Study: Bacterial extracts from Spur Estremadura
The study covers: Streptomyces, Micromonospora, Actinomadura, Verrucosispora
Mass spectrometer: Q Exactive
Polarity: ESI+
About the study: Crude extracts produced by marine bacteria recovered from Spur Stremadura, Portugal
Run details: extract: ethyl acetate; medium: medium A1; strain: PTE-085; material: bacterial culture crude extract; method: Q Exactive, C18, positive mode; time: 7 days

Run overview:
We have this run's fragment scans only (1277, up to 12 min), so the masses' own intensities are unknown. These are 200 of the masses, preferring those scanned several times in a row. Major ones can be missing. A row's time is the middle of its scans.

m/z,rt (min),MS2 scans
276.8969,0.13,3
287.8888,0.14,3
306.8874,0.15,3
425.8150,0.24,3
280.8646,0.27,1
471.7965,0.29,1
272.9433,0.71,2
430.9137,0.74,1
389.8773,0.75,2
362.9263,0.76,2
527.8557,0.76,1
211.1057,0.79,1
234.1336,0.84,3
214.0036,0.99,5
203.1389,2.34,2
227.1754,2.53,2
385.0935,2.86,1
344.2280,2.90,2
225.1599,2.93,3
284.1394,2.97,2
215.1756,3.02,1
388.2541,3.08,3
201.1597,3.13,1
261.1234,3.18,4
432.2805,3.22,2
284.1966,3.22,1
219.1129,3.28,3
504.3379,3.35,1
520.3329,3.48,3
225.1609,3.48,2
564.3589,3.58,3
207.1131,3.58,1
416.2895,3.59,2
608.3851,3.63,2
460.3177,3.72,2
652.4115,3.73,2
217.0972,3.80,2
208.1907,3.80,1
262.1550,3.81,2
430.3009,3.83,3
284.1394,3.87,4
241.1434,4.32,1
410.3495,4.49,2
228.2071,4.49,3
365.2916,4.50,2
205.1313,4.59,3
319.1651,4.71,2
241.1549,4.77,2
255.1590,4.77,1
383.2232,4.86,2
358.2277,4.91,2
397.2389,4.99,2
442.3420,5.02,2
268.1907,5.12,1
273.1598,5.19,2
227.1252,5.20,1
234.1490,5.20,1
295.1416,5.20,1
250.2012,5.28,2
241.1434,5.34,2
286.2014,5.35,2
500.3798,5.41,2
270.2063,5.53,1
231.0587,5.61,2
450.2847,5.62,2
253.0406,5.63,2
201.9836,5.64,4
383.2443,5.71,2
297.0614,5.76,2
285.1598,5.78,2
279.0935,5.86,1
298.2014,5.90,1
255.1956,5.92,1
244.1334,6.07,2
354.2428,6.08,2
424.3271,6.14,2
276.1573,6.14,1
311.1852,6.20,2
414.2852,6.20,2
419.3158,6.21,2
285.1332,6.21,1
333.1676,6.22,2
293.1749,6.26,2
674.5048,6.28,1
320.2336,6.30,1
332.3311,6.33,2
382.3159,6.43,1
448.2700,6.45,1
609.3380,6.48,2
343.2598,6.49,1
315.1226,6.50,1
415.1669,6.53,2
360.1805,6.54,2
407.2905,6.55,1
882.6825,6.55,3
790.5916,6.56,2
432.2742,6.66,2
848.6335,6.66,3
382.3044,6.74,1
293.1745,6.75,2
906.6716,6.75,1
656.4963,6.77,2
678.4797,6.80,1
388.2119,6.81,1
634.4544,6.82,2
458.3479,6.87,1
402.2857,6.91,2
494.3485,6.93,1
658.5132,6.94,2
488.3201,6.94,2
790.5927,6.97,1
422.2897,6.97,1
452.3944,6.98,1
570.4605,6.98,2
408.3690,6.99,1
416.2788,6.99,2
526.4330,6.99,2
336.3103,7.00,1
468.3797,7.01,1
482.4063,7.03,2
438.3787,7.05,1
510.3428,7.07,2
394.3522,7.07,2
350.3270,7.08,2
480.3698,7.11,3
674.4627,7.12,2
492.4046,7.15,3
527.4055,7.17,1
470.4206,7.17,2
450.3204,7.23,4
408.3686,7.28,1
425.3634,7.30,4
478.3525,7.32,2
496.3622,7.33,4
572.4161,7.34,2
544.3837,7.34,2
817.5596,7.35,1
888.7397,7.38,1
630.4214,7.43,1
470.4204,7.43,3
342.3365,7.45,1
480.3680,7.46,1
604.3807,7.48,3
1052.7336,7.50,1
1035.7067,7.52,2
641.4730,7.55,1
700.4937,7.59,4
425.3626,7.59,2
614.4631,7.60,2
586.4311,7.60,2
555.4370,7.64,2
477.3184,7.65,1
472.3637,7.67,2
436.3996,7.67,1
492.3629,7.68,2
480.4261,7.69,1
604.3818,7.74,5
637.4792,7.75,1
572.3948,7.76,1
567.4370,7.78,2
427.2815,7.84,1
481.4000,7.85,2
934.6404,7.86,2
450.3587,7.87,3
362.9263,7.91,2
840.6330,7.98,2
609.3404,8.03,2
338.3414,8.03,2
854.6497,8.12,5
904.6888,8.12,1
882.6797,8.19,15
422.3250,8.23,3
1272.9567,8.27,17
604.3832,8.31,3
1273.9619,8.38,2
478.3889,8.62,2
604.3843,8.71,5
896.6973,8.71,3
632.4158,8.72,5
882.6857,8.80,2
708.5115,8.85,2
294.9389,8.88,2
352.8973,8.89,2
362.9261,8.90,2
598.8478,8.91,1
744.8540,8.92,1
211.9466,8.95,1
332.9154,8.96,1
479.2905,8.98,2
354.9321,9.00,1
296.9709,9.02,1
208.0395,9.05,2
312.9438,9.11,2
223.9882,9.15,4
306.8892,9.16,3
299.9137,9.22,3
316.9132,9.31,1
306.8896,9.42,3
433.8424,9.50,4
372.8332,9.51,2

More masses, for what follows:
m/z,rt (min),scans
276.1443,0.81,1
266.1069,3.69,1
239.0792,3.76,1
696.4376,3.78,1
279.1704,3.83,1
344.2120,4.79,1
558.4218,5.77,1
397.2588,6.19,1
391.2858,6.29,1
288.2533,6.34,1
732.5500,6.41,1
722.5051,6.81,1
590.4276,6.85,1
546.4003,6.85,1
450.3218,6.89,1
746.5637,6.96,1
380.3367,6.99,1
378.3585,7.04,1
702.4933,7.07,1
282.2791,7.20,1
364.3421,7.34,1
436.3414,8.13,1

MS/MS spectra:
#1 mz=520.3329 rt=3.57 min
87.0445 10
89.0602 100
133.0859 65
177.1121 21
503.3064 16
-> undecaethylene glycol, C22H46O12, [M+NH4]+, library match (level 2). SMILES OCCOCCOCCOCCOCCOCCOCCOCCOCCOCCOCCO.
Annotated peaks:
87.0445 C4H7O2+
89.0602 C4H9O2+
133.0859 C6H13O3+
177.1121 C8H17O4+
503.3064 C22H47O12+ (NH3 lost)

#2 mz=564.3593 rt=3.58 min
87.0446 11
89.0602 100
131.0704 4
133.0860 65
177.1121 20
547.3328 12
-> Level 2: dodecaethylene glycol | C24H50O13 | [M+NH4]+ | C(CO)OCCOCCOCCOCCOCCOCCOCCOCCOCCOCCOCCO.
Annotated peaks:
87.0446 C4H7O2+
89.0602 C4H9O2+
131.0704 C6H11O3+
133.0860 C6H13O3+
177.1121 C8H17O4+
547.3328 C24H51O13+ (NH3 lost)

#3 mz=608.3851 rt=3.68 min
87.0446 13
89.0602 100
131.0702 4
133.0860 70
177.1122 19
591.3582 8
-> [M+NH4]+ of C26H54O14. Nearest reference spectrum HO-PEG13-OH, OCCOCCOCCOCCOCCOCCOCCOCCOCCOCCOCCOCCOCCO; the fit is partial, so an isomer is as likely.
Annotated peaks:
87.0446 C4H7O2+
89.0602 C4H9O2+
133.0860 C6H13O3+
177.1122 C8H17O4+

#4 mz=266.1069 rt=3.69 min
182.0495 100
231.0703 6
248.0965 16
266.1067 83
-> Likely CSc1nc(NCC=C(C)CO)c2[nH]cnc2n1 (C11H15N5OS, [M+H]+).
Structure candidates for C11H15N5OS [M+H]+, most likely first:
CSc1nc(NCC=C(C)CO)c2[nH]cnc2n1 0.80
other 0.20
Annotated peaks:
182.0495 C6H8N5S+ (C5H8O lost)
231.0703 C11H11N4S+ (H2O + NH3 lost)
248.0965 C11H14N5S+ (H2O lost)
266.1067 precursor

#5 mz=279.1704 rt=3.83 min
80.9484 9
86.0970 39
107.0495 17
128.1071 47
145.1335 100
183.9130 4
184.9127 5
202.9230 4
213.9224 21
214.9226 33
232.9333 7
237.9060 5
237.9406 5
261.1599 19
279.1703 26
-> [M+H]+ of C15H22N2O3; a weak lead is N1-acetyl-N7-o-hydroxyphenylacetyl cadaverine, CC(=O)NCCCCCNC(=O)Cc1ccccc1O or something close to it.
Structure candidates for C15H22N2O3 [M+H]+, most likely first:
N1-acetyl-N7-o-hydroxyphenylacetyl cadaverine, CC(=O)NCCCCCNC(=O)Cc1ccccc1O 0.39
CC(=O)NCCCCCNC(=O)Cc1ccc(O)cc1 (in silico) 0.03
other 0.58
Annotated peaks:
86.0970 C5H12N+
107.0495 C7H7O+
128.1071 C7H14NO+
145.1335 C7H17N2O+
261.1599 C15H21N2O2+ (H2O lost)
279.1703 precursor

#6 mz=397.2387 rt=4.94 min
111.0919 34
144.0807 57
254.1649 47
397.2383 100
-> Likely Cc1c(C)[n+](CCc2c[nH]c3ccccc23)c(C)n1CCc1c[nH]c2ccccc12 (C26H29N4, [M]+).
Structure candidates for C26H29N4 [M]+, most likely first:
Cc1c(C)[n+](CCc2c[nH]c3ccccc23)c(C)n1CCc1c[nH]c2ccccc12 0.77
other 0.23
Annotated peaks:
111.0919 C6H11N2+
144.0807 C10H10N+
254.1649 C16H20N3+
397.2383 precursor

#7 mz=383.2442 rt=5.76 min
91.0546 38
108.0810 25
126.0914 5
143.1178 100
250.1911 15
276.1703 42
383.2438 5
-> Likely 1-benzyl-3-[6-(benzylcarbamoylamino)hexyl]urea, O=C(NCCCCCCNC(=O)NCc1ccccc1)NCc1ccccc1 (C22H30N4O2, [M+H]+). Class: Benzene and substituted derivatives.
Structure candidates for C22H30N4O2 [M+H]+, most likely first:
1-benzyl-3-[6-(benzylcarbamoylamino)hexyl]urea, O=C(NCCCCCCNC(=O)NCc1ccccc1)NCc1ccccc1 0.74
other 0.26
Annotated peaks:
91.0546 C7H7+ benzyl/tropylium
108.0810 C7H10N+
126.0914 C7H12NO+
143.1178 C7H15N2O+
250.1911 C14H24N3O+
276.1703 C15H22N3O2+
383.2438 precursor

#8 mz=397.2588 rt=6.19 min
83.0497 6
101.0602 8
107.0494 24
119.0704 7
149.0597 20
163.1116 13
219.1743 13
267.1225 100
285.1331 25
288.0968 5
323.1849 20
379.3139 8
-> Likely CC(C)(C)c1cc(CCC(=O)OCC(CO)(CO)CO)cc(C(C)(C)C)c1O (C22H36O6, [M+H]+).
Structure candidates for C22H36O6 [M+H]+, most likely first:
CC(C)(C)c1cc(CCC(=O)OCC(CO)(CO)CO)cc(C(C)(C)C)c1O 0.73
other 0.27
Annotated peaks:
83.0497 C5H7O+
101.0602 C5H9O2+
107.0494 C7H7O+ hydroxybenzyl
119.0704 C5H11O3+
149.0597 C9H9O2+
163.1116 C11H15O+
219.1743 C15H23O+
267.1225 C14H19O5+
285.1331 C14H21O6+
323.1849 C18H27O5+ (C4H10O lost)

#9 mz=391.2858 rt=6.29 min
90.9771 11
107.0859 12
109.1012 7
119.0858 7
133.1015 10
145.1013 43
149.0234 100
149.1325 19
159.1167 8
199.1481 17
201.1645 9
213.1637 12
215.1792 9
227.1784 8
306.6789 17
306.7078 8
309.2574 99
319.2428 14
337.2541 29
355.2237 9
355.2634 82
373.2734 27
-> C24H38O4, [M+H]+: 12-Ketolithocholic acid or an isomer (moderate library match). CC(CCC(=O)O)C1CCC2C3CCC4CC(O)CCC4(C)C3CC(=O)C12C.
Annotated peaks:
107.0859 C8H11+
109.1012 C8H13+
119.0858 C9H11+
133.1015 C10H13+
145.1013 C11H13+
149.0234 C8H5O3+
149.1325 C11H17+
159.1167 C12H15+
199.1481 C15H19+
201.1645 C15H21+
213.1637 C16H21+
215.1792 C16H23+
227.1784 C17H23+
309.2574 C23H33+
319.2428 C24H31+
337.2541 C24H33O+ (3 H2O lost)
355.2634 C24H35O2+ (2 H2O lost)
373.2734 C24H37O3+ (H2O lost)

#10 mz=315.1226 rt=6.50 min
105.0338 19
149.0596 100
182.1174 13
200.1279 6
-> Likely Diethylene glycol dibenzoate, O=C(OCCOCCOC(=O)c1ccccc1)c1ccccc1 (C18H18O5, [M+H]+).
Structure candidates for C18H18O5 [M+H]+, most likely first:
Diethylene glycol dibenzoate, O=C(OCCOCCOC(=O)c1ccccc1)c1ccccc1 0.84
other 0.16
Annotated peaks:
105.0338 C7H5O+ benzoyl
149.0596 C9H9O2+

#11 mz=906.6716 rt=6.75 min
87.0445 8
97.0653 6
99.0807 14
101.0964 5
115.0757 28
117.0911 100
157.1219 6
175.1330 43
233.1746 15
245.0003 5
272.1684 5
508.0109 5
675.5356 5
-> Likely CC(O)COC(C)COC(C)COC(C)COC(C)COC(C)COC(C)COC(C)COC(C)COC(C)COC(C)COC(C)COC(C)COC(C)COC(C)CO (C45H92O16, [M+NH4]+).
Structure candidates for C45H92O16 [M+NH4]+, most likely first:
CC(O)COC(C)COC(C)COC(C)COC(C)COC(C)COC(C)COC(C)COC(C)COC(C)COC(C)COC(C)COC(C)COC(C)COC(C)CO 0.77
other 0.23
Annotated peaks:
87.0445 C4H7O2+
97.0653 C6H9O+
99.0807 C6H11O+
101.0964 C6H13O+
115.0757 C6H11O2+
117.0911 C6H13O2+
157.1219 C9H17O2+
175.1330 C9H19O3+
233.1746 C12H25O4+

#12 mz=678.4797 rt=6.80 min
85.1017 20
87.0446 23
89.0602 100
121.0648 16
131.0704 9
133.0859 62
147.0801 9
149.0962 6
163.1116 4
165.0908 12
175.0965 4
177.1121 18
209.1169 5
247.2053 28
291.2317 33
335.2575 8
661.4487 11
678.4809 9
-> [M+NH4]+ of C35H64O11; a weak lead is CCCCCCCCCc1ccc(OCCOCCOCCOCCOCCOCCOCCOCCOCCOCCO)cc1 or something close to it.
Structure candidates for C35H64O11 [M+NH4]+, most likely first:
CCCCCCCCCc1ccc(OCCOCCOCCOCCOCCOCCOCCOCCOCCOCCO)cc1 0.18
CCCCCCC(C)(C)c1ccc(OCCOCCOCCOCCOCCOCCOCCOCCOCCOCCO)cc1 0.14
CC(C)CC(C)CC(C)c1ccc(OCCOCCOCCOCCOCCOCCOCCOCCOCCOCCO)cc1 0.06
other 0.62
Annotated peaks:
85.1017 C6H13+
87.0446 C4H7O2+
89.0602 C4H9O2+
121.0648 C8H9O+
131.0704 C6H11O3+
133.0859 C6H13O3+
147.0801 C10H11O+
149.0962 C10H13O+
163.1116 C11H15O+
165.0908 C10H13O2+
175.0965 C8H15O4+
177.1121 C8H17O4+
209.1169 C12H17O3+
247.2053 C17H27O+
291.2317 C19H31O2+
335.2575 C21H35O3+
661.4487 C35H65O11+ (NH3 lost)
678.4809 precursor

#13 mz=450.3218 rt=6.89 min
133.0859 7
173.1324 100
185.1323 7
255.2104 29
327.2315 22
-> Likely CC(C)c1ccc2c(c1)CCC1C(C)(C(=O)OCCOCCOCCO)CCCC21C (C26H40O5, [M+NH4]+). Class: Prenol lipids.
Structure candidates for C26H40O5 [M+NH4]+, most likely first:
CC(C)c1ccc2c(c1)CCC1C(C)(C(=O)OCCOCCOCCO)CCCC21C 0.75
other 0.25
Annotated peaks:
173.1324 C13H17+
185.1323 C14H17+
255.2104 C19H27+

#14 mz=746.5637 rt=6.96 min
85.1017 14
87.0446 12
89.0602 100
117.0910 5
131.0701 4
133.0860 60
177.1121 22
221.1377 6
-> [M+NH4]+ of C37H76O13; a weak lead is CCCCCCCCCCCCCOCCOCCOCCOCCOCCOCCOCCOCCOCCOCCOCCOCCO or something close to it.
Structure candidates for C37H76O13 [M+NH4]+, most likely first:
CCCCCCCCCCCCCOCCOCCOCCOCCOCCOCCOCCOCCOCCOCCOCCOCCO 0.37
CC(C)CCCCCCCCCCOCCOCCOCCOCCOCCOCCOCCOCCOCCOCCOCCOCCO 0.04
other 0.59
Annotated peaks:
85.1017 C6H13+
87.0446 C4H7O2+
89.0602 C4H9O2+
117.0910 C6H13O2+
131.0701 C6H11O3+
133.0860 C6H13O3+
177.1121 C8H17O4+
221.1377 C10H21O5+

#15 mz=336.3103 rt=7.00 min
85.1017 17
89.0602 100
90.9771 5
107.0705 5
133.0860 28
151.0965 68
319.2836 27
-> [M+NH4]+ of C18H38O4; a weak lead is Triethylene Glycol Monododecyl Ether, CCCCCCCCCCCCOCCOCCOCCO or something close to it. Class: Organooxygen compounds.
Annotated peaks:
85.1017 C6H13+
107.0705 C4H11O3+
151.0965 C6H15O4+
319.2836 C18H39O4+ (NH3 lost)

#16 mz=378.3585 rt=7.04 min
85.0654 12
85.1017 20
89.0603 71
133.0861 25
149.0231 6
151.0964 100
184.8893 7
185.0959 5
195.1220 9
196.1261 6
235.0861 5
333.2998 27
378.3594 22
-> [M+NH4]+ of C21H44O4; a weak lead is 2-[2-(2-pentadecoxyethoxy)ethoxy]ethanol, CCCCCCCCCCCCCCCOCCOCCOCCO or something close to it. Class: Organooxygen compounds.
Annotated peaks:
85.0654 C5H9O+
85.1017 C6H13+
151.0964 C6H15O4+
333.2998 C19H41O4+ (C2H7N lost)
378.3594 precursor

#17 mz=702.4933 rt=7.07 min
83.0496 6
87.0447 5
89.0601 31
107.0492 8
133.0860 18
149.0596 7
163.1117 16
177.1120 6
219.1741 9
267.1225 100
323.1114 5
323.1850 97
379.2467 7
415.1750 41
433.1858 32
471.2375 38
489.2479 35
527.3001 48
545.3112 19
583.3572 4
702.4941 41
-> [M+NH4]+ of C41H64O8; a weak lead is COCC(COC)(COC(=O)CCc1cc(C(C)(C)C)c(O)c(C(C)(C)C)c1)COC(=O)CCc1cc(C(C)(C)C)c(O)c(C(C)(C)C)c1 or something close to it.
Annotated peaks:
83.0496 C5H7O+
87.0447 C4H7O2+
107.0492 C7H7O+
149.0596 C9H9O2+
163.1117 C11H15O+
219.1741 C15H23O+
267.1225 C14H19O5+
323.1114 C16H19O7+
323.1850 C18H27O5+
379.2467 C22H35O5+
433.1858 C23H29O8+
489.2479 C27H37O8+
545.3112 C31H45O8+
702.4941 precursor

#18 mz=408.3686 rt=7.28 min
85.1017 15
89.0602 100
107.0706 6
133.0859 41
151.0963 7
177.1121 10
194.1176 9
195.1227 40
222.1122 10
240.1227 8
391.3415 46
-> [M+NH4]+ of C22H46O5; a weak lead is 2-[2-[2-(2-tetradecoxyethoxy)ethoxy]ethoxy]ethanol, CCCCCCCCCCCCCCOCCOCCOCCOCCO or something close to it. Class: Organooxygen compounds.
Annotated peaks:
85.1017 C6H13+
107.0706 C4H11O3+
151.0963 C6H15O4+
195.1227 C8H19O5+
391.3415 C22H47O5+ (NH3 lost)

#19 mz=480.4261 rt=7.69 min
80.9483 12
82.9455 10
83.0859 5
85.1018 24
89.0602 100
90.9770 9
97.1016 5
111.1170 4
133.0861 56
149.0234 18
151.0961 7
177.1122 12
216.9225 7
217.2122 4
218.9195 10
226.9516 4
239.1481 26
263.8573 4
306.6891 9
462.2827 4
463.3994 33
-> [M+NH4]+ of C26H54O6; a weak lead is 2-[2-[2-[2-(2-hexadecoxyethoxy)ethoxy]ethoxy]ethoxy]ethanol, CCCCCCCCCCCCCCCCOCCOCCOCCOCCOCCO or something close to it.
Annotated peaks:
83.0859 C6H11+
85.1018 C6H13+
97.1016 C7H13+
111.1170 C8H15+
151.0961 C6H15O4+
239.1481 C10H23O6+
463.3994 C26H55O6+ (NH3 lost)

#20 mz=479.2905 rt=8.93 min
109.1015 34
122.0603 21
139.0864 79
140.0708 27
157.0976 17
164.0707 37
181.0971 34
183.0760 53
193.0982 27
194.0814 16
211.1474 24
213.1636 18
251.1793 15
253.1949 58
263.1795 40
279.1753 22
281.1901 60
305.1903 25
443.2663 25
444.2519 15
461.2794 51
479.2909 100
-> C29H38N2O4, [M+H]+: Ikarugamycin or an isomer (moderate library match). CCC1C(C)CC2C1C=CC1C3CC=CC(=O)NCCCc4[nH]c(O)c(c4O)C(=O)C=CC3CC12.
Annotated peaks:
109.1015 C8H13+
122.0603 C7H8NO+
139.0864 C7H11N2O+
140.0708 C7H10NO2+
157.0976 C7H13N2O2+
164.0707 C9H10NO2+
181.0971 C9H13N2O2+
183.0760 C8H11N2O3+
193.0982 C10H13N2O2+
194.0814 C10H12NO3+
211.1474 C16H19+
213.1636 C16H21+
253.1949 C19H25+
263.1795 C20H23+
279.1753 C20H23O+
281.1901 C20H25O+
305.1903 C22H25O+
461.2794 C29H37N2O3+ (H2O lost)
479.2909 precursor

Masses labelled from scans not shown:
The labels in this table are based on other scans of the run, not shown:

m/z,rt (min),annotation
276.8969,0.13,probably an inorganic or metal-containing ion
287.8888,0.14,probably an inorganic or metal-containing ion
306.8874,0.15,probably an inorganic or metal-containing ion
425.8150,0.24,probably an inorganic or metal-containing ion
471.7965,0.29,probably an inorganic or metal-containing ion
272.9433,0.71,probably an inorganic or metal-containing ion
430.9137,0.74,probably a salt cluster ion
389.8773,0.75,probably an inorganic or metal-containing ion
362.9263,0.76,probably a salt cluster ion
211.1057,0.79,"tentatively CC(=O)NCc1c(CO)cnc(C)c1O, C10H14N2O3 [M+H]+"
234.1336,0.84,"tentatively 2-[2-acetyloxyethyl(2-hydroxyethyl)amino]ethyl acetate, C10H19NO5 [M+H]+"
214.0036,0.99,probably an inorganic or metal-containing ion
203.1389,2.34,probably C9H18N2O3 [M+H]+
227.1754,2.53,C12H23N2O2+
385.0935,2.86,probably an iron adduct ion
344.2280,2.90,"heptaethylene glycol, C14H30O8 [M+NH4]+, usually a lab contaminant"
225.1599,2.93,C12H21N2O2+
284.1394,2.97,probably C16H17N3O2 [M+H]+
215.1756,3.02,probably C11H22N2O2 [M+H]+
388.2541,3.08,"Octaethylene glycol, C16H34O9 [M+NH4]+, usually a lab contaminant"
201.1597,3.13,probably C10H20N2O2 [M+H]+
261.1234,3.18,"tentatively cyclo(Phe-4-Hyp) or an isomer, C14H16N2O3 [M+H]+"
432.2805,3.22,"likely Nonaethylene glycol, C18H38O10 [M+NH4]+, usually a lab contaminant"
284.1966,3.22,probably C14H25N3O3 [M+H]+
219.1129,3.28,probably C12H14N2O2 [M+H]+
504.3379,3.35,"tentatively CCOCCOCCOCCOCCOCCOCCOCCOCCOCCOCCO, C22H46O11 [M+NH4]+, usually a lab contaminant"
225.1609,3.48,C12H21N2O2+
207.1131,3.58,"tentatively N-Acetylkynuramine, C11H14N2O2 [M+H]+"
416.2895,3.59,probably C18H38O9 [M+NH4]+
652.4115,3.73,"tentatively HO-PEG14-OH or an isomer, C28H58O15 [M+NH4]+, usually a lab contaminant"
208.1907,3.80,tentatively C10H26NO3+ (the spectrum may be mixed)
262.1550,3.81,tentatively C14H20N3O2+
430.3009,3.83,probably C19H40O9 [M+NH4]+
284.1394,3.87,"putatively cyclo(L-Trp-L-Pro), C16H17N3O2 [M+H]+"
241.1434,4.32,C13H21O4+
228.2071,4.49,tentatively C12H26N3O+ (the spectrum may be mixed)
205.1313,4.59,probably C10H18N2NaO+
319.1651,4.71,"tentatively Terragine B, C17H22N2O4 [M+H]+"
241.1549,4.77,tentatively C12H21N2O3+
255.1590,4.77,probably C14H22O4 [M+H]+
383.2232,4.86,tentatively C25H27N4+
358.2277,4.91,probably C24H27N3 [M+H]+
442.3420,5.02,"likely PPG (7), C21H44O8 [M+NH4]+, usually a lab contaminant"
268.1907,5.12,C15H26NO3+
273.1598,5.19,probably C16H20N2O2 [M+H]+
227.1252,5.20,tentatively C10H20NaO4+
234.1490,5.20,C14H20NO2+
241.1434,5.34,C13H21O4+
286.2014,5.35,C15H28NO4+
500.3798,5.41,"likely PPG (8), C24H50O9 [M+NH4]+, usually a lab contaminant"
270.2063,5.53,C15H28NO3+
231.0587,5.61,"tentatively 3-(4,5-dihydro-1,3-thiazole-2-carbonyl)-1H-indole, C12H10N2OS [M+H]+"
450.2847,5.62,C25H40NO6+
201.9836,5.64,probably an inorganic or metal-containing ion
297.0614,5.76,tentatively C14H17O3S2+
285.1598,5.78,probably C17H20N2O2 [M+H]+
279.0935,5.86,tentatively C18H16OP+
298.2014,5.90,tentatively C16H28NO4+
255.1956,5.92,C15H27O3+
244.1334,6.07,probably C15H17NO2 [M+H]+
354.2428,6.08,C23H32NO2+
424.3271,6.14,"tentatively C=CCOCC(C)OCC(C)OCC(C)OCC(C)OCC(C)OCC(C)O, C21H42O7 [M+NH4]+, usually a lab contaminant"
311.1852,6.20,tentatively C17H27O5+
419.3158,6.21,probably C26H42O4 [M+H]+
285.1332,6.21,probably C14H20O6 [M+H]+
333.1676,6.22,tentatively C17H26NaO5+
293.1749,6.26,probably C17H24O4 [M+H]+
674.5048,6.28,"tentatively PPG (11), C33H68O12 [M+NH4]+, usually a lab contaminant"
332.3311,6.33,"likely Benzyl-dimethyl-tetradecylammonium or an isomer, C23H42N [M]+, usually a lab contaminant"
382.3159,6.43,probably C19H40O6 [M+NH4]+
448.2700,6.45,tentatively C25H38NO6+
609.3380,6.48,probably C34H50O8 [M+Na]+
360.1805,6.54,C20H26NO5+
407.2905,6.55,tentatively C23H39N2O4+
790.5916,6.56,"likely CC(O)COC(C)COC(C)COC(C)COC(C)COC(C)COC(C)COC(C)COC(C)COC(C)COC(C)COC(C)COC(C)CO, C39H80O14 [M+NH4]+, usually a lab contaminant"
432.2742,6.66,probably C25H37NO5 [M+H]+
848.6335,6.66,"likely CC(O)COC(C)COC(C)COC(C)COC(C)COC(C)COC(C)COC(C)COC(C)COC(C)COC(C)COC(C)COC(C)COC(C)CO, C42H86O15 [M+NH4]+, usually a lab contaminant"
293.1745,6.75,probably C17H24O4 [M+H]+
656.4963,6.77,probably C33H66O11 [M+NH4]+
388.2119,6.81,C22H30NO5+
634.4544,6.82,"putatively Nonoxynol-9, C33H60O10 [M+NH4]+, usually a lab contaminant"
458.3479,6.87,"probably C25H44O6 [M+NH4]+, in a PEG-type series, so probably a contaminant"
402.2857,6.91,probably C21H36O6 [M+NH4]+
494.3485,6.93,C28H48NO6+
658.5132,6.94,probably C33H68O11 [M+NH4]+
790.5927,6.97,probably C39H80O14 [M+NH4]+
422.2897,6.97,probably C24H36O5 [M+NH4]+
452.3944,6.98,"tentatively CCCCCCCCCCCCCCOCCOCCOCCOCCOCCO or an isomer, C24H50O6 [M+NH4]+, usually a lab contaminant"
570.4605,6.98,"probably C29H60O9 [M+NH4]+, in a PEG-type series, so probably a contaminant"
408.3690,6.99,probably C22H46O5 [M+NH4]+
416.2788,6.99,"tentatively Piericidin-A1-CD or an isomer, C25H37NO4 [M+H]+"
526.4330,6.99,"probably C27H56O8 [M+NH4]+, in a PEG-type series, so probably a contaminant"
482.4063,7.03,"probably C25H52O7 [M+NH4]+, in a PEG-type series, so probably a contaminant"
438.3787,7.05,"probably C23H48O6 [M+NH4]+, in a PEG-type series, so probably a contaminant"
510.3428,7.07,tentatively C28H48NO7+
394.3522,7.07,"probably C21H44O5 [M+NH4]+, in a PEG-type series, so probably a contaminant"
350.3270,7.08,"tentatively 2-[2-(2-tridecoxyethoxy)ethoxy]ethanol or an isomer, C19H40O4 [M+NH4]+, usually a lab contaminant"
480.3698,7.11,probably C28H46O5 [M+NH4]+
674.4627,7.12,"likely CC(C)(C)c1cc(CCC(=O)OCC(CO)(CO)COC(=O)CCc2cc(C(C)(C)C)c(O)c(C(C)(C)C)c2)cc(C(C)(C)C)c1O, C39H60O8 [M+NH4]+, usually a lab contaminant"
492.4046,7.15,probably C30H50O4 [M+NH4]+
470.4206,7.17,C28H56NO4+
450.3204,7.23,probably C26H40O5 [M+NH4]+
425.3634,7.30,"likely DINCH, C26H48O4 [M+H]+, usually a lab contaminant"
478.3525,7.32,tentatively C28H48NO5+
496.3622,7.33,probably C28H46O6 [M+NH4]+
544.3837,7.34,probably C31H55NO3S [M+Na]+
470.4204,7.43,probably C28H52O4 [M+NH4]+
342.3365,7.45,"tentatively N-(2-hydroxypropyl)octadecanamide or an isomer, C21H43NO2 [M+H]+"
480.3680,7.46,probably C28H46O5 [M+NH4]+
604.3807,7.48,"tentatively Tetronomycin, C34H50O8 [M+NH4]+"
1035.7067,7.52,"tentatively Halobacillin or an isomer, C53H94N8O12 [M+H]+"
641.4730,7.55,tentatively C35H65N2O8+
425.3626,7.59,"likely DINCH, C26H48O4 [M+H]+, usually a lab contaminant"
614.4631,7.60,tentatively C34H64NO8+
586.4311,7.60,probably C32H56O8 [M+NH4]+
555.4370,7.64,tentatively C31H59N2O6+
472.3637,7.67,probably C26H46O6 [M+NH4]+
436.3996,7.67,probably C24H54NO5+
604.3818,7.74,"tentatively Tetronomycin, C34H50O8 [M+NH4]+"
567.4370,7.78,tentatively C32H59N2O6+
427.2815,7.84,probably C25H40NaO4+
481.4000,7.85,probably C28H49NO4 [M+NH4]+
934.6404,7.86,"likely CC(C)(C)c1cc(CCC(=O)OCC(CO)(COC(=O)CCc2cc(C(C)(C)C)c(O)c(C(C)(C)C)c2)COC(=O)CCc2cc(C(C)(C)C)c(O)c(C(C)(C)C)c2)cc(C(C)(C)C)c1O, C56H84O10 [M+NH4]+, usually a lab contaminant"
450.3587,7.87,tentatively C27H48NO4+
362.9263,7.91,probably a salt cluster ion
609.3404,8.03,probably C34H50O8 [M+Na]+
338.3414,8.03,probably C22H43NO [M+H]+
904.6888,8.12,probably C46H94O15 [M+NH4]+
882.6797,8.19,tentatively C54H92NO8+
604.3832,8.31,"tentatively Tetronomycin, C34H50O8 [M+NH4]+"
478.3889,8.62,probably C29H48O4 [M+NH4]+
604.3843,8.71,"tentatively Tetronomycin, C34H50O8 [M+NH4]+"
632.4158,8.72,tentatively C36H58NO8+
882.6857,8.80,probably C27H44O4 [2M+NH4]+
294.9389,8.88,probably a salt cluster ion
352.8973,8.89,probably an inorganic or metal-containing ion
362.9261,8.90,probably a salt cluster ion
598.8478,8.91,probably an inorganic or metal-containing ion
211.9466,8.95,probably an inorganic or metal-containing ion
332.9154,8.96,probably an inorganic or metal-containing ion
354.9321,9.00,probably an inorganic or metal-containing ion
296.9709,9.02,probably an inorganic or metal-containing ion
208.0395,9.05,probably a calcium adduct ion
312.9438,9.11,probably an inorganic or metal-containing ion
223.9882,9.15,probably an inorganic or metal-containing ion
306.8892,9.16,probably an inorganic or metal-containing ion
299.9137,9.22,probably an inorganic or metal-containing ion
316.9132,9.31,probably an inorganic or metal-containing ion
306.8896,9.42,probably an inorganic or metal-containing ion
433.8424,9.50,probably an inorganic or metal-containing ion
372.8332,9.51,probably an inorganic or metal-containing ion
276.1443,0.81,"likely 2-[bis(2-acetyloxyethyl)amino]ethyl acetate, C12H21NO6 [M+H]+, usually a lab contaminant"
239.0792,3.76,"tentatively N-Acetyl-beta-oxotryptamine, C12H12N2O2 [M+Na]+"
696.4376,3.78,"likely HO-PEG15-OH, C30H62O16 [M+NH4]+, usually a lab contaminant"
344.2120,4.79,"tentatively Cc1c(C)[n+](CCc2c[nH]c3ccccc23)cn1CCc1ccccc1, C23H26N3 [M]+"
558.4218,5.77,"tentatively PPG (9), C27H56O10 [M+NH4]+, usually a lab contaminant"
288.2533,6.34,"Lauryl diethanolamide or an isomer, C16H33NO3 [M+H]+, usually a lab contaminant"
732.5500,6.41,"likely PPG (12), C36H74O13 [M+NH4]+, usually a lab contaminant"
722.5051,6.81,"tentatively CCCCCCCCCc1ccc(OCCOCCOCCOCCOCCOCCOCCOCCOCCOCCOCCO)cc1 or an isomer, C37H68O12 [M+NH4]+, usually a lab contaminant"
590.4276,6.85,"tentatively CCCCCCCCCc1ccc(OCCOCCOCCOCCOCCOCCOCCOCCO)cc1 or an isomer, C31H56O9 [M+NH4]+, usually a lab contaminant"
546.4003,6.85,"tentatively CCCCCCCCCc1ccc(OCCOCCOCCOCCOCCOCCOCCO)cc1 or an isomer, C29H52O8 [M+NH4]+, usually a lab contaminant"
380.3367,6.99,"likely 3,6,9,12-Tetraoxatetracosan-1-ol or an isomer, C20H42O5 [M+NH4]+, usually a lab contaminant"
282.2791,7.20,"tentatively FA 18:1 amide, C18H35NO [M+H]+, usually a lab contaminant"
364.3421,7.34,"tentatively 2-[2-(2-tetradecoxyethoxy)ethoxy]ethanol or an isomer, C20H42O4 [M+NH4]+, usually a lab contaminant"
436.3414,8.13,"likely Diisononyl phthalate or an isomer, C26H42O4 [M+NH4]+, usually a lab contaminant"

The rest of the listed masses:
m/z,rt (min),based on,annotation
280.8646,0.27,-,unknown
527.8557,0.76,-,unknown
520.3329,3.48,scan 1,"putatively undecaethylene glycol, C22H46O12 [M+NH4]+, usually a lab contaminant"
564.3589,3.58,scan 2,"putatively dodecaethylene glycol, C24H50O13 [M+NH4]+, usually a lab contaminant"
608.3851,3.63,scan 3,"tentatively HO-PEG13-OH or an isomer, C26H54O14 [M+NH4]+, usually a lab contaminant"
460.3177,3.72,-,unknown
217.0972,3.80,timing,probably [M+H]+ of the molecule that gives 239.0792 (tentatively N-Acetyl-beta-oxotryptamine)
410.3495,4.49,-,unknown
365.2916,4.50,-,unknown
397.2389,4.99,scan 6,"likely Cc1c(C)[n+](CCc2c[nH]c3ccccc23)c(C)n1CCc1c[nH]c2ccccc12, C26H29N4 [M]+"
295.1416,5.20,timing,probably [M+Na]+ of the molecule that gives 273.1598 (C16H20N2O2)
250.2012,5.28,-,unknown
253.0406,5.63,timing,probably [M+Na]+ of the molecule that gives 231.0587 (C12H10N2OS)
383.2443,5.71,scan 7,"likely 1-benzyl-3-[6-(benzylcarbamoylamino)hexyl]urea, C22H30N4O2 [M+H]+, usually a lab contaminant"
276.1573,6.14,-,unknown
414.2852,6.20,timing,"probably [M+NH4]+ of the molecule that gives 397.2588 (C22H36O6), usually a lab contaminant"
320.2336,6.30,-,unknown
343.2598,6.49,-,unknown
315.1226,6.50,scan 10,"likely Diethylene glycol dibenzoate, C18H18O5 [M+H]+, usually a lab contaminant"
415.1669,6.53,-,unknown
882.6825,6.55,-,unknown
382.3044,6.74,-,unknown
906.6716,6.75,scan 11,"likely CC(O)COC(C)COC(C)COC(C)COC(C)COC(C)COC(C)COC(C)COC(C)COC(C)COC(C)COC(C)COC(C)COC(C)COC(C)CO, C45H92O16 [M+NH4]+, usually a lab contaminant"
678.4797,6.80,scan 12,"tentatively CCCCCCCCCc1ccc(OCCOCCOCCOCCOCCOCCOCCOCCOCCOCCO)cc1 or an isomer, C35H64O11 [M+NH4]+, usually a lab contaminant"
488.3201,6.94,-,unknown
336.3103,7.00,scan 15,"tentatively Triethylene Glycol Monododecyl Ether or an isomer, C18H38O4 [M+NH4]+, usually a lab contaminant"
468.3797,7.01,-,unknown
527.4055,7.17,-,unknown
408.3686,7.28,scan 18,"tentatively 2-[2-[2-(2-tetradecoxyethoxy)ethoxy]ethoxy]ethanol or an isomer, C22H46O5 [M+NH4]+, usually a lab contaminant"
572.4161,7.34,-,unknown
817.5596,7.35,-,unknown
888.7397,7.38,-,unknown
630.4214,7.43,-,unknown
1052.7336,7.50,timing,probably [M+NH4]+ of the molecule that gives 1035.7067 (tentatively Halobacillin or an isomer)
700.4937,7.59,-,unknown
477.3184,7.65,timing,probably [M+Na]+ of the molecule that gives 472.3637 (C26H46O6)
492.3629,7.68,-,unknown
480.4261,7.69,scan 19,"tentatively 2-[2-[2-[2-(2-hexadecoxyethoxy)ethoxy]ethoxy]ethoxy]ethanol or an isomer, C26H54O6 [M+NH4]+, usually a lab contaminant"
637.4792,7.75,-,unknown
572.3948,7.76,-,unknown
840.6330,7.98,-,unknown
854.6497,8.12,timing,"probably [2M+NH4]+ of the molecule that gives 436.3414 (likely Diisononyl phthalate or an isomer), usually a lab contaminant"
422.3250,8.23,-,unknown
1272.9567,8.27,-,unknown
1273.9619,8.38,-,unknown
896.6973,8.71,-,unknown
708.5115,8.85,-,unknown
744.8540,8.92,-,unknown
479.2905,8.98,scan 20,"tentatively Ikarugamycin or an isomer, C29H38N2O4 [M+H]+"
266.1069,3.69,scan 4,"likely CSc1nc(NCC=C(C)CO)c2[nH]cnc2n1, C11H15N5OS [M+H]+"
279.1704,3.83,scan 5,"tentatively N1-acetyl-N7-o-hydroxyphenylacetyl cadaverine or an isomer, C15H22N2O3 [M+H]+"
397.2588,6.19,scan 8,"likely CC(C)(C)c1cc(CCC(=O)OCC(CO)(CO)CO)cc(C(C)(C)C)c1O, C22H36O6 [M+H]+, usually a lab contaminant"
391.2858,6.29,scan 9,"tentatively 12-Ketolithocholic acid or an isomer, C24H38O4 [M+H]+"
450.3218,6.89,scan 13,"likely CC(C)c1ccc2c(c1)CCC1C(C)(C(=O)OCCOCCOCCO)CCCC21C, C26H40O5 [M+NH4]+, usually a lab contaminant"
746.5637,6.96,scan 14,"tentatively CCCCCCCCCCCCCOCCOCCOCCOCCOCCOCCOCCOCCOCCOCCOCCOCCO or an isomer, C37H76O13 [M+NH4]+, usually a lab contaminant"
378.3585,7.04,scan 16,"tentatively 2-[2-(2-pentadecoxyethoxy)ethoxy]ethanol or an isomer, C21H44O4 [M+NH4]+, usually a lab contaminant"
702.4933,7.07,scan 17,"tentatively COCC(COC)(COC(=O)CCc1cc(C(C)(C)C)c(O)c(C(C)(C)C)c1)COC(=O)CCc1cc(C(C)(C)C)c(O)c(C(C)(C)C)c1 or an isomer, C41H64O8 [M+NH4]+, usually a lab contaminant"

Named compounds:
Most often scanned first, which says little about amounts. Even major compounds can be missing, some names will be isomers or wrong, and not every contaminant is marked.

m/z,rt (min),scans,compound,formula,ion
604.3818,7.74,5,tentatively Tetronomycin,C34H50O8,[M+NH4]+
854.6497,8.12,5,"likely Diisononyl phthalate or an isomer, usually a lab contaminant",C26H42O4,probably [2M+NH4]+
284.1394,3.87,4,putatively cyclo(L-Trp-L-Pro),C16H17N3O2,[M+H]+
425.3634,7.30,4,"likely DINCH, usually a lab contaminant",C26H48O4,[M+H]+
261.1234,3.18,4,tentatively cyclo(Phe-4-Hyp) or an isomer,C14H16N2O3,[M+H]+
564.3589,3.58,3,"putatively dodecaethylene glycol, usually a lab contaminant",C24H50O13,[M+NH4]+
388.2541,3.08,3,"Octaethylene glycol, usually a lab contaminant",C16H34O9,[M+NH4]+
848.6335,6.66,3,"likely CC(O)COC(C)COC(C)COC(C)COC(C)COC(C)COC(C)COC(C)COC(C)COC(C)COC(C)COC(C)COC(C)COC(C)CO, usually a lab contaminant",C42H86O15,[M+NH4]+
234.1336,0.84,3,tentatively 2-[2-acetyloxyethyl(2-hydroxyethyl)amino]ethyl acetate,C10H19NO5,[M+H]+
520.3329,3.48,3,"putatively undecaethylene glycol, usually a lab contaminant",C22H46O12,[M+NH4]+
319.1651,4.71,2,tentatively Terragine B,C17H22N2O4,[M+H]+
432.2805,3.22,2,"likely Nonaethylene glycol, usually a lab contaminant",C18H38O10,[M+NH4]+
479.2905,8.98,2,tentatively Ikarugamycin or an isomer,C29H38N2O4,[M+H]+
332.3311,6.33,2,"likely Benzyl-dimethyl-tetradecylammonium or an isomer, usually a lab contaminant",C23H42N,[M]+
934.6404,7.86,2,"likely CC(C)(C)c1cc(CCC(=O)OCC(CO)(COC(=O)CCc2cc(C(C)(C)C)c(O)c(C(C)(C)C)c2)COC(=O)CCc2cc(C(C)(C)C)c(O)c(C(C)(C)C)c2)cc(C(C)(C)C)c1O, usually a lab contaminant",C56H84O10,[M+NH4]+
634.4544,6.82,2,"putatively Nonoxynol-9, usually a lab contaminant",C33H60O10,[M+NH4]+
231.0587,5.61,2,"tentatively 3-(4,5-dihydro-1,3-thiazole-2-carbonyl)-1H-indole",C12H10N2OS,[M+H]+
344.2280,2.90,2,"heptaethylene glycol, usually a lab contaminant",C14H30O8,[M+NH4]+
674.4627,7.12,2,"likely CC(C)(C)c1cc(CCC(=O)OCC(CO)(CO)COC(=O)CCc2cc(C(C)(C)C)c(O)c(C(C)(C)C)c2)cc(C(C)(C)C)c1O, usually a lab contaminant",C39H60O8,[M+NH4]+
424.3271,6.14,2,"tentatively C=CCOCC(C)OCC(C)OCC(C)OCC(C)OCC(C)OCC(C)O, usually a lab contaminant",C21H42O7,[M+NH4]+
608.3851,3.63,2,"tentatively HO-PEG13-OH or an isomer, usually a lab contaminant",C26H54O14,[M+NH4]+
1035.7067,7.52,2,tentatively Halobacillin or an isomer,C53H94N8O12,[M+H]+
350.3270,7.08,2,"tentatively 2-[2-(2-tridecoxyethoxy)ethoxy]ethanol or an isomer, usually a lab contaminant",C19H40O4,[M+NH4]+
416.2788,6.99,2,tentatively Piericidin-A1-CD or an isomer,C25H37NO4,[M+H]+
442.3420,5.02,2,"likely PPG (7), usually a lab contaminant",C21H44O8,[M+NH4]+
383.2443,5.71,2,"likely 1-benzyl-3-[6-(benzylcarbamoylamino)hexyl]urea, usually a lab contaminant",C22H30N4O2,[M+H]+
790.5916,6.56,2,"likely CC(O)COC(C)COC(C)COC(C)COC(C)COC(C)COC(C)COC(C)COC(C)COC(C)COC(C)COC(C)COC(C)CO, usually a lab contaminant",C39H80O14,[M+NH4]+
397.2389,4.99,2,likely Cc1c(C)[n+](CCc2c[nH]c3ccccc23)c(C)n1CCc1c[nH]c2ccccc12,C26H29N4,[M]+
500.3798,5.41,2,"likely PPG (8), usually a lab contaminant",C24H50O9,[M+NH4]+
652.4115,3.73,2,"tentatively HO-PEG14-OH or an isomer, usually a lab contaminant",C28H58O15,[M+NH4]+
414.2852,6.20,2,"likely CC(C)(C)c1cc(CCC(=O)OCC(CO)(CO)CO)cc(C(C)(C)C)c1O, usually a lab contaminant",C22H36O6,probably [M+NH4]+
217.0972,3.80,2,tentatively N-Acetyl-beta-oxotryptamine,C12H12N2O2,probably [M+H]+
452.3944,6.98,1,"tentatively CCCCCCCCCCCCCCOCCOCCOCCOCCOCCO or an isomer, usually a lab contaminant",C24H50O6,[M+NH4]+
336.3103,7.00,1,"tentatively Triethylene Glycol Monododecyl Ether or an isomer, usually a lab contaminant",C18H38O4,[M+NH4]+
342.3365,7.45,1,tentatively N-(2-hydroxypropyl)octadecanamide or an isomer,C21H43NO2,[M+H]+
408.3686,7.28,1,"tentatively 2-[2-[2-(2-tetradecoxyethoxy)ethoxy]ethoxy]ethanol or an isomer, usually a lab contaminant",C22H46O5,[M+NH4]+
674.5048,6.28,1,"tentatively PPG (11), usually a lab contaminant",C33H68O12,[M+NH4]+
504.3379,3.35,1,"tentatively CCOCCOCCOCCOCCOCCOCCOCCOCCOCCOCCO, usually a lab contaminant",C22H46O11,[M+NH4]+
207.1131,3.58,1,tentatively N-Acetylkynuramine,C11H14N2O2,[M+H]+
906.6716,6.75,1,"likely CC(O)COC(C)COC(C)COC(C)COC(C)COC(C)COC(C)COC(C)COC(C)COC(C)COC(C)COC(C)COC(C)COC(C)COC(C)CO, usually a lab contaminant",C45H92O16,[M+NH4]+
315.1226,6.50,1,"likely Diethylene glycol dibenzoate, usually a lab contaminant",C18H18O5,[M+H]+
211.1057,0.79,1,tentatively CC(=O)NCc1c(CO)cnc(C)c1O,C10H14N2O3,[M+H]+
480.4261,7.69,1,"tentatively 2-[2-[2-[2-(2-hexadecoxyethoxy)ethoxy]ethoxy]ethoxy]ethanol or an isomer, usually a lab contaminant",C26H54O6,[M+NH4]+
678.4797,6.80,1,"tentatively CCCCCCCCCc1ccc(OCCOCCOCCOCCOCCOCCOCCOCCOCCOCCO)cc1 or an isomer, usually a lab contaminant",C35H64O11,[M+NH4]+
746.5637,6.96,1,"tentatively CCCCCCCCCCCCCOCCOCCOCCOCCOCCOCCOCCOCCOCCOCCOCCOCCO or an isomer, usually a lab contaminant",C37H76O13,[M+NH4]+
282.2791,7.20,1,"tentatively FA 18:1 amide, usually a lab contaminant",C18H35NO,[M+H]+
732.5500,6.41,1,"likely PPG (12), usually a lab contaminant",C36H74O13,[M+NH4]+
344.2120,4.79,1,tentatively Cc1c(C)[n+](CCc2c[nH]c3ccccc23)cn1CCc1ccccc1,C23H26N3,[M]+
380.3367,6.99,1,"likely 3,6,9,12-Tetraoxatetracosan-1-ol or an isomer, usually a lab contaminant",C20H42O5,[M+NH4]+
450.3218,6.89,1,"likely CC(C)c1ccc2c(c1)CCC1C(C)(C(=O)OCCOCCOCCO)CCCC21C, usually a lab contaminant",C26H40O5,[M+NH4]+
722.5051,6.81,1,"tentatively CCCCCCCCCc1ccc(OCCOCCOCCOCCOCCOCCOCCOCCOCCOCCOCCO)cc1 or an isomer, usually a lab contaminant",C37H68O12,[M+NH4]+
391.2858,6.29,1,tentatively 12-Ketolithocholic acid or an isomer,C24H38O4,[M+H]+
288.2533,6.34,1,"Lauryl diethanolamide or an isomer, usually a lab contaminant",C16H33NO3,[M+H]+
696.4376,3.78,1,"likely HO-PEG15-OH, usually a lab contaminant",C30H62O16,[M+NH4]+
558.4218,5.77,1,"tentatively PPG (9), usually a lab contaminant",C27H56O10,[M+NH4]+
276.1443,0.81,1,"likely 2-[bis(2-acetyloxyethyl)amino]ethyl acetate, usually a lab contaminant",C12H21NO6,[M+H]+
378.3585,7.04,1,"tentatively 2-[2-(2-pentadecoxyethoxy)ethoxy]ethanol or an isomer, usually a lab contaminant",C21H44O4,[M+NH4]+
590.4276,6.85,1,"tentatively CCCCCCCCCc1ccc(OCCOCCOCCOCCOCCOCCOCCOCCO)cc1 or an isomer, usually a lab contaminant",C31H56O9,[M+NH4]+
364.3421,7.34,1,"tentatively 2-[2-(2-tetradecoxyethoxy)ethoxy]ethanol or an isomer, usually a lab contaminant",C20H42O4,[M+NH4]+
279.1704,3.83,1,tentatively N1-acetyl-N7-o-hydroxyphenylacetyl cadaverine or an isomer,C15H22N2O3,[M+H]+
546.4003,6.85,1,"tentatively CCCCCCCCCc1ccc(OCCOCCOCCOCCOCCOCCOCCO)cc1 or an isomer, usually a lab contaminant",C29H52O8,[M+NH4]+
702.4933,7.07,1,"tentatively COCC(COC)(COC(=O)CCc1cc(C(C)(C)C)c(O)c(C(C)(C)C)c1)COC(=O)CCc1cc(C(C)(C)C)c(O)c(C(C)(C)C)c1 or an isomer, usually a lab contaminant",C41H64O8,[M+NH4]+
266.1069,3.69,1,likely CSc1nc(NCC=C(C)CO)c2[nH]cnc2n1,C11H15N5OS,[M+H]+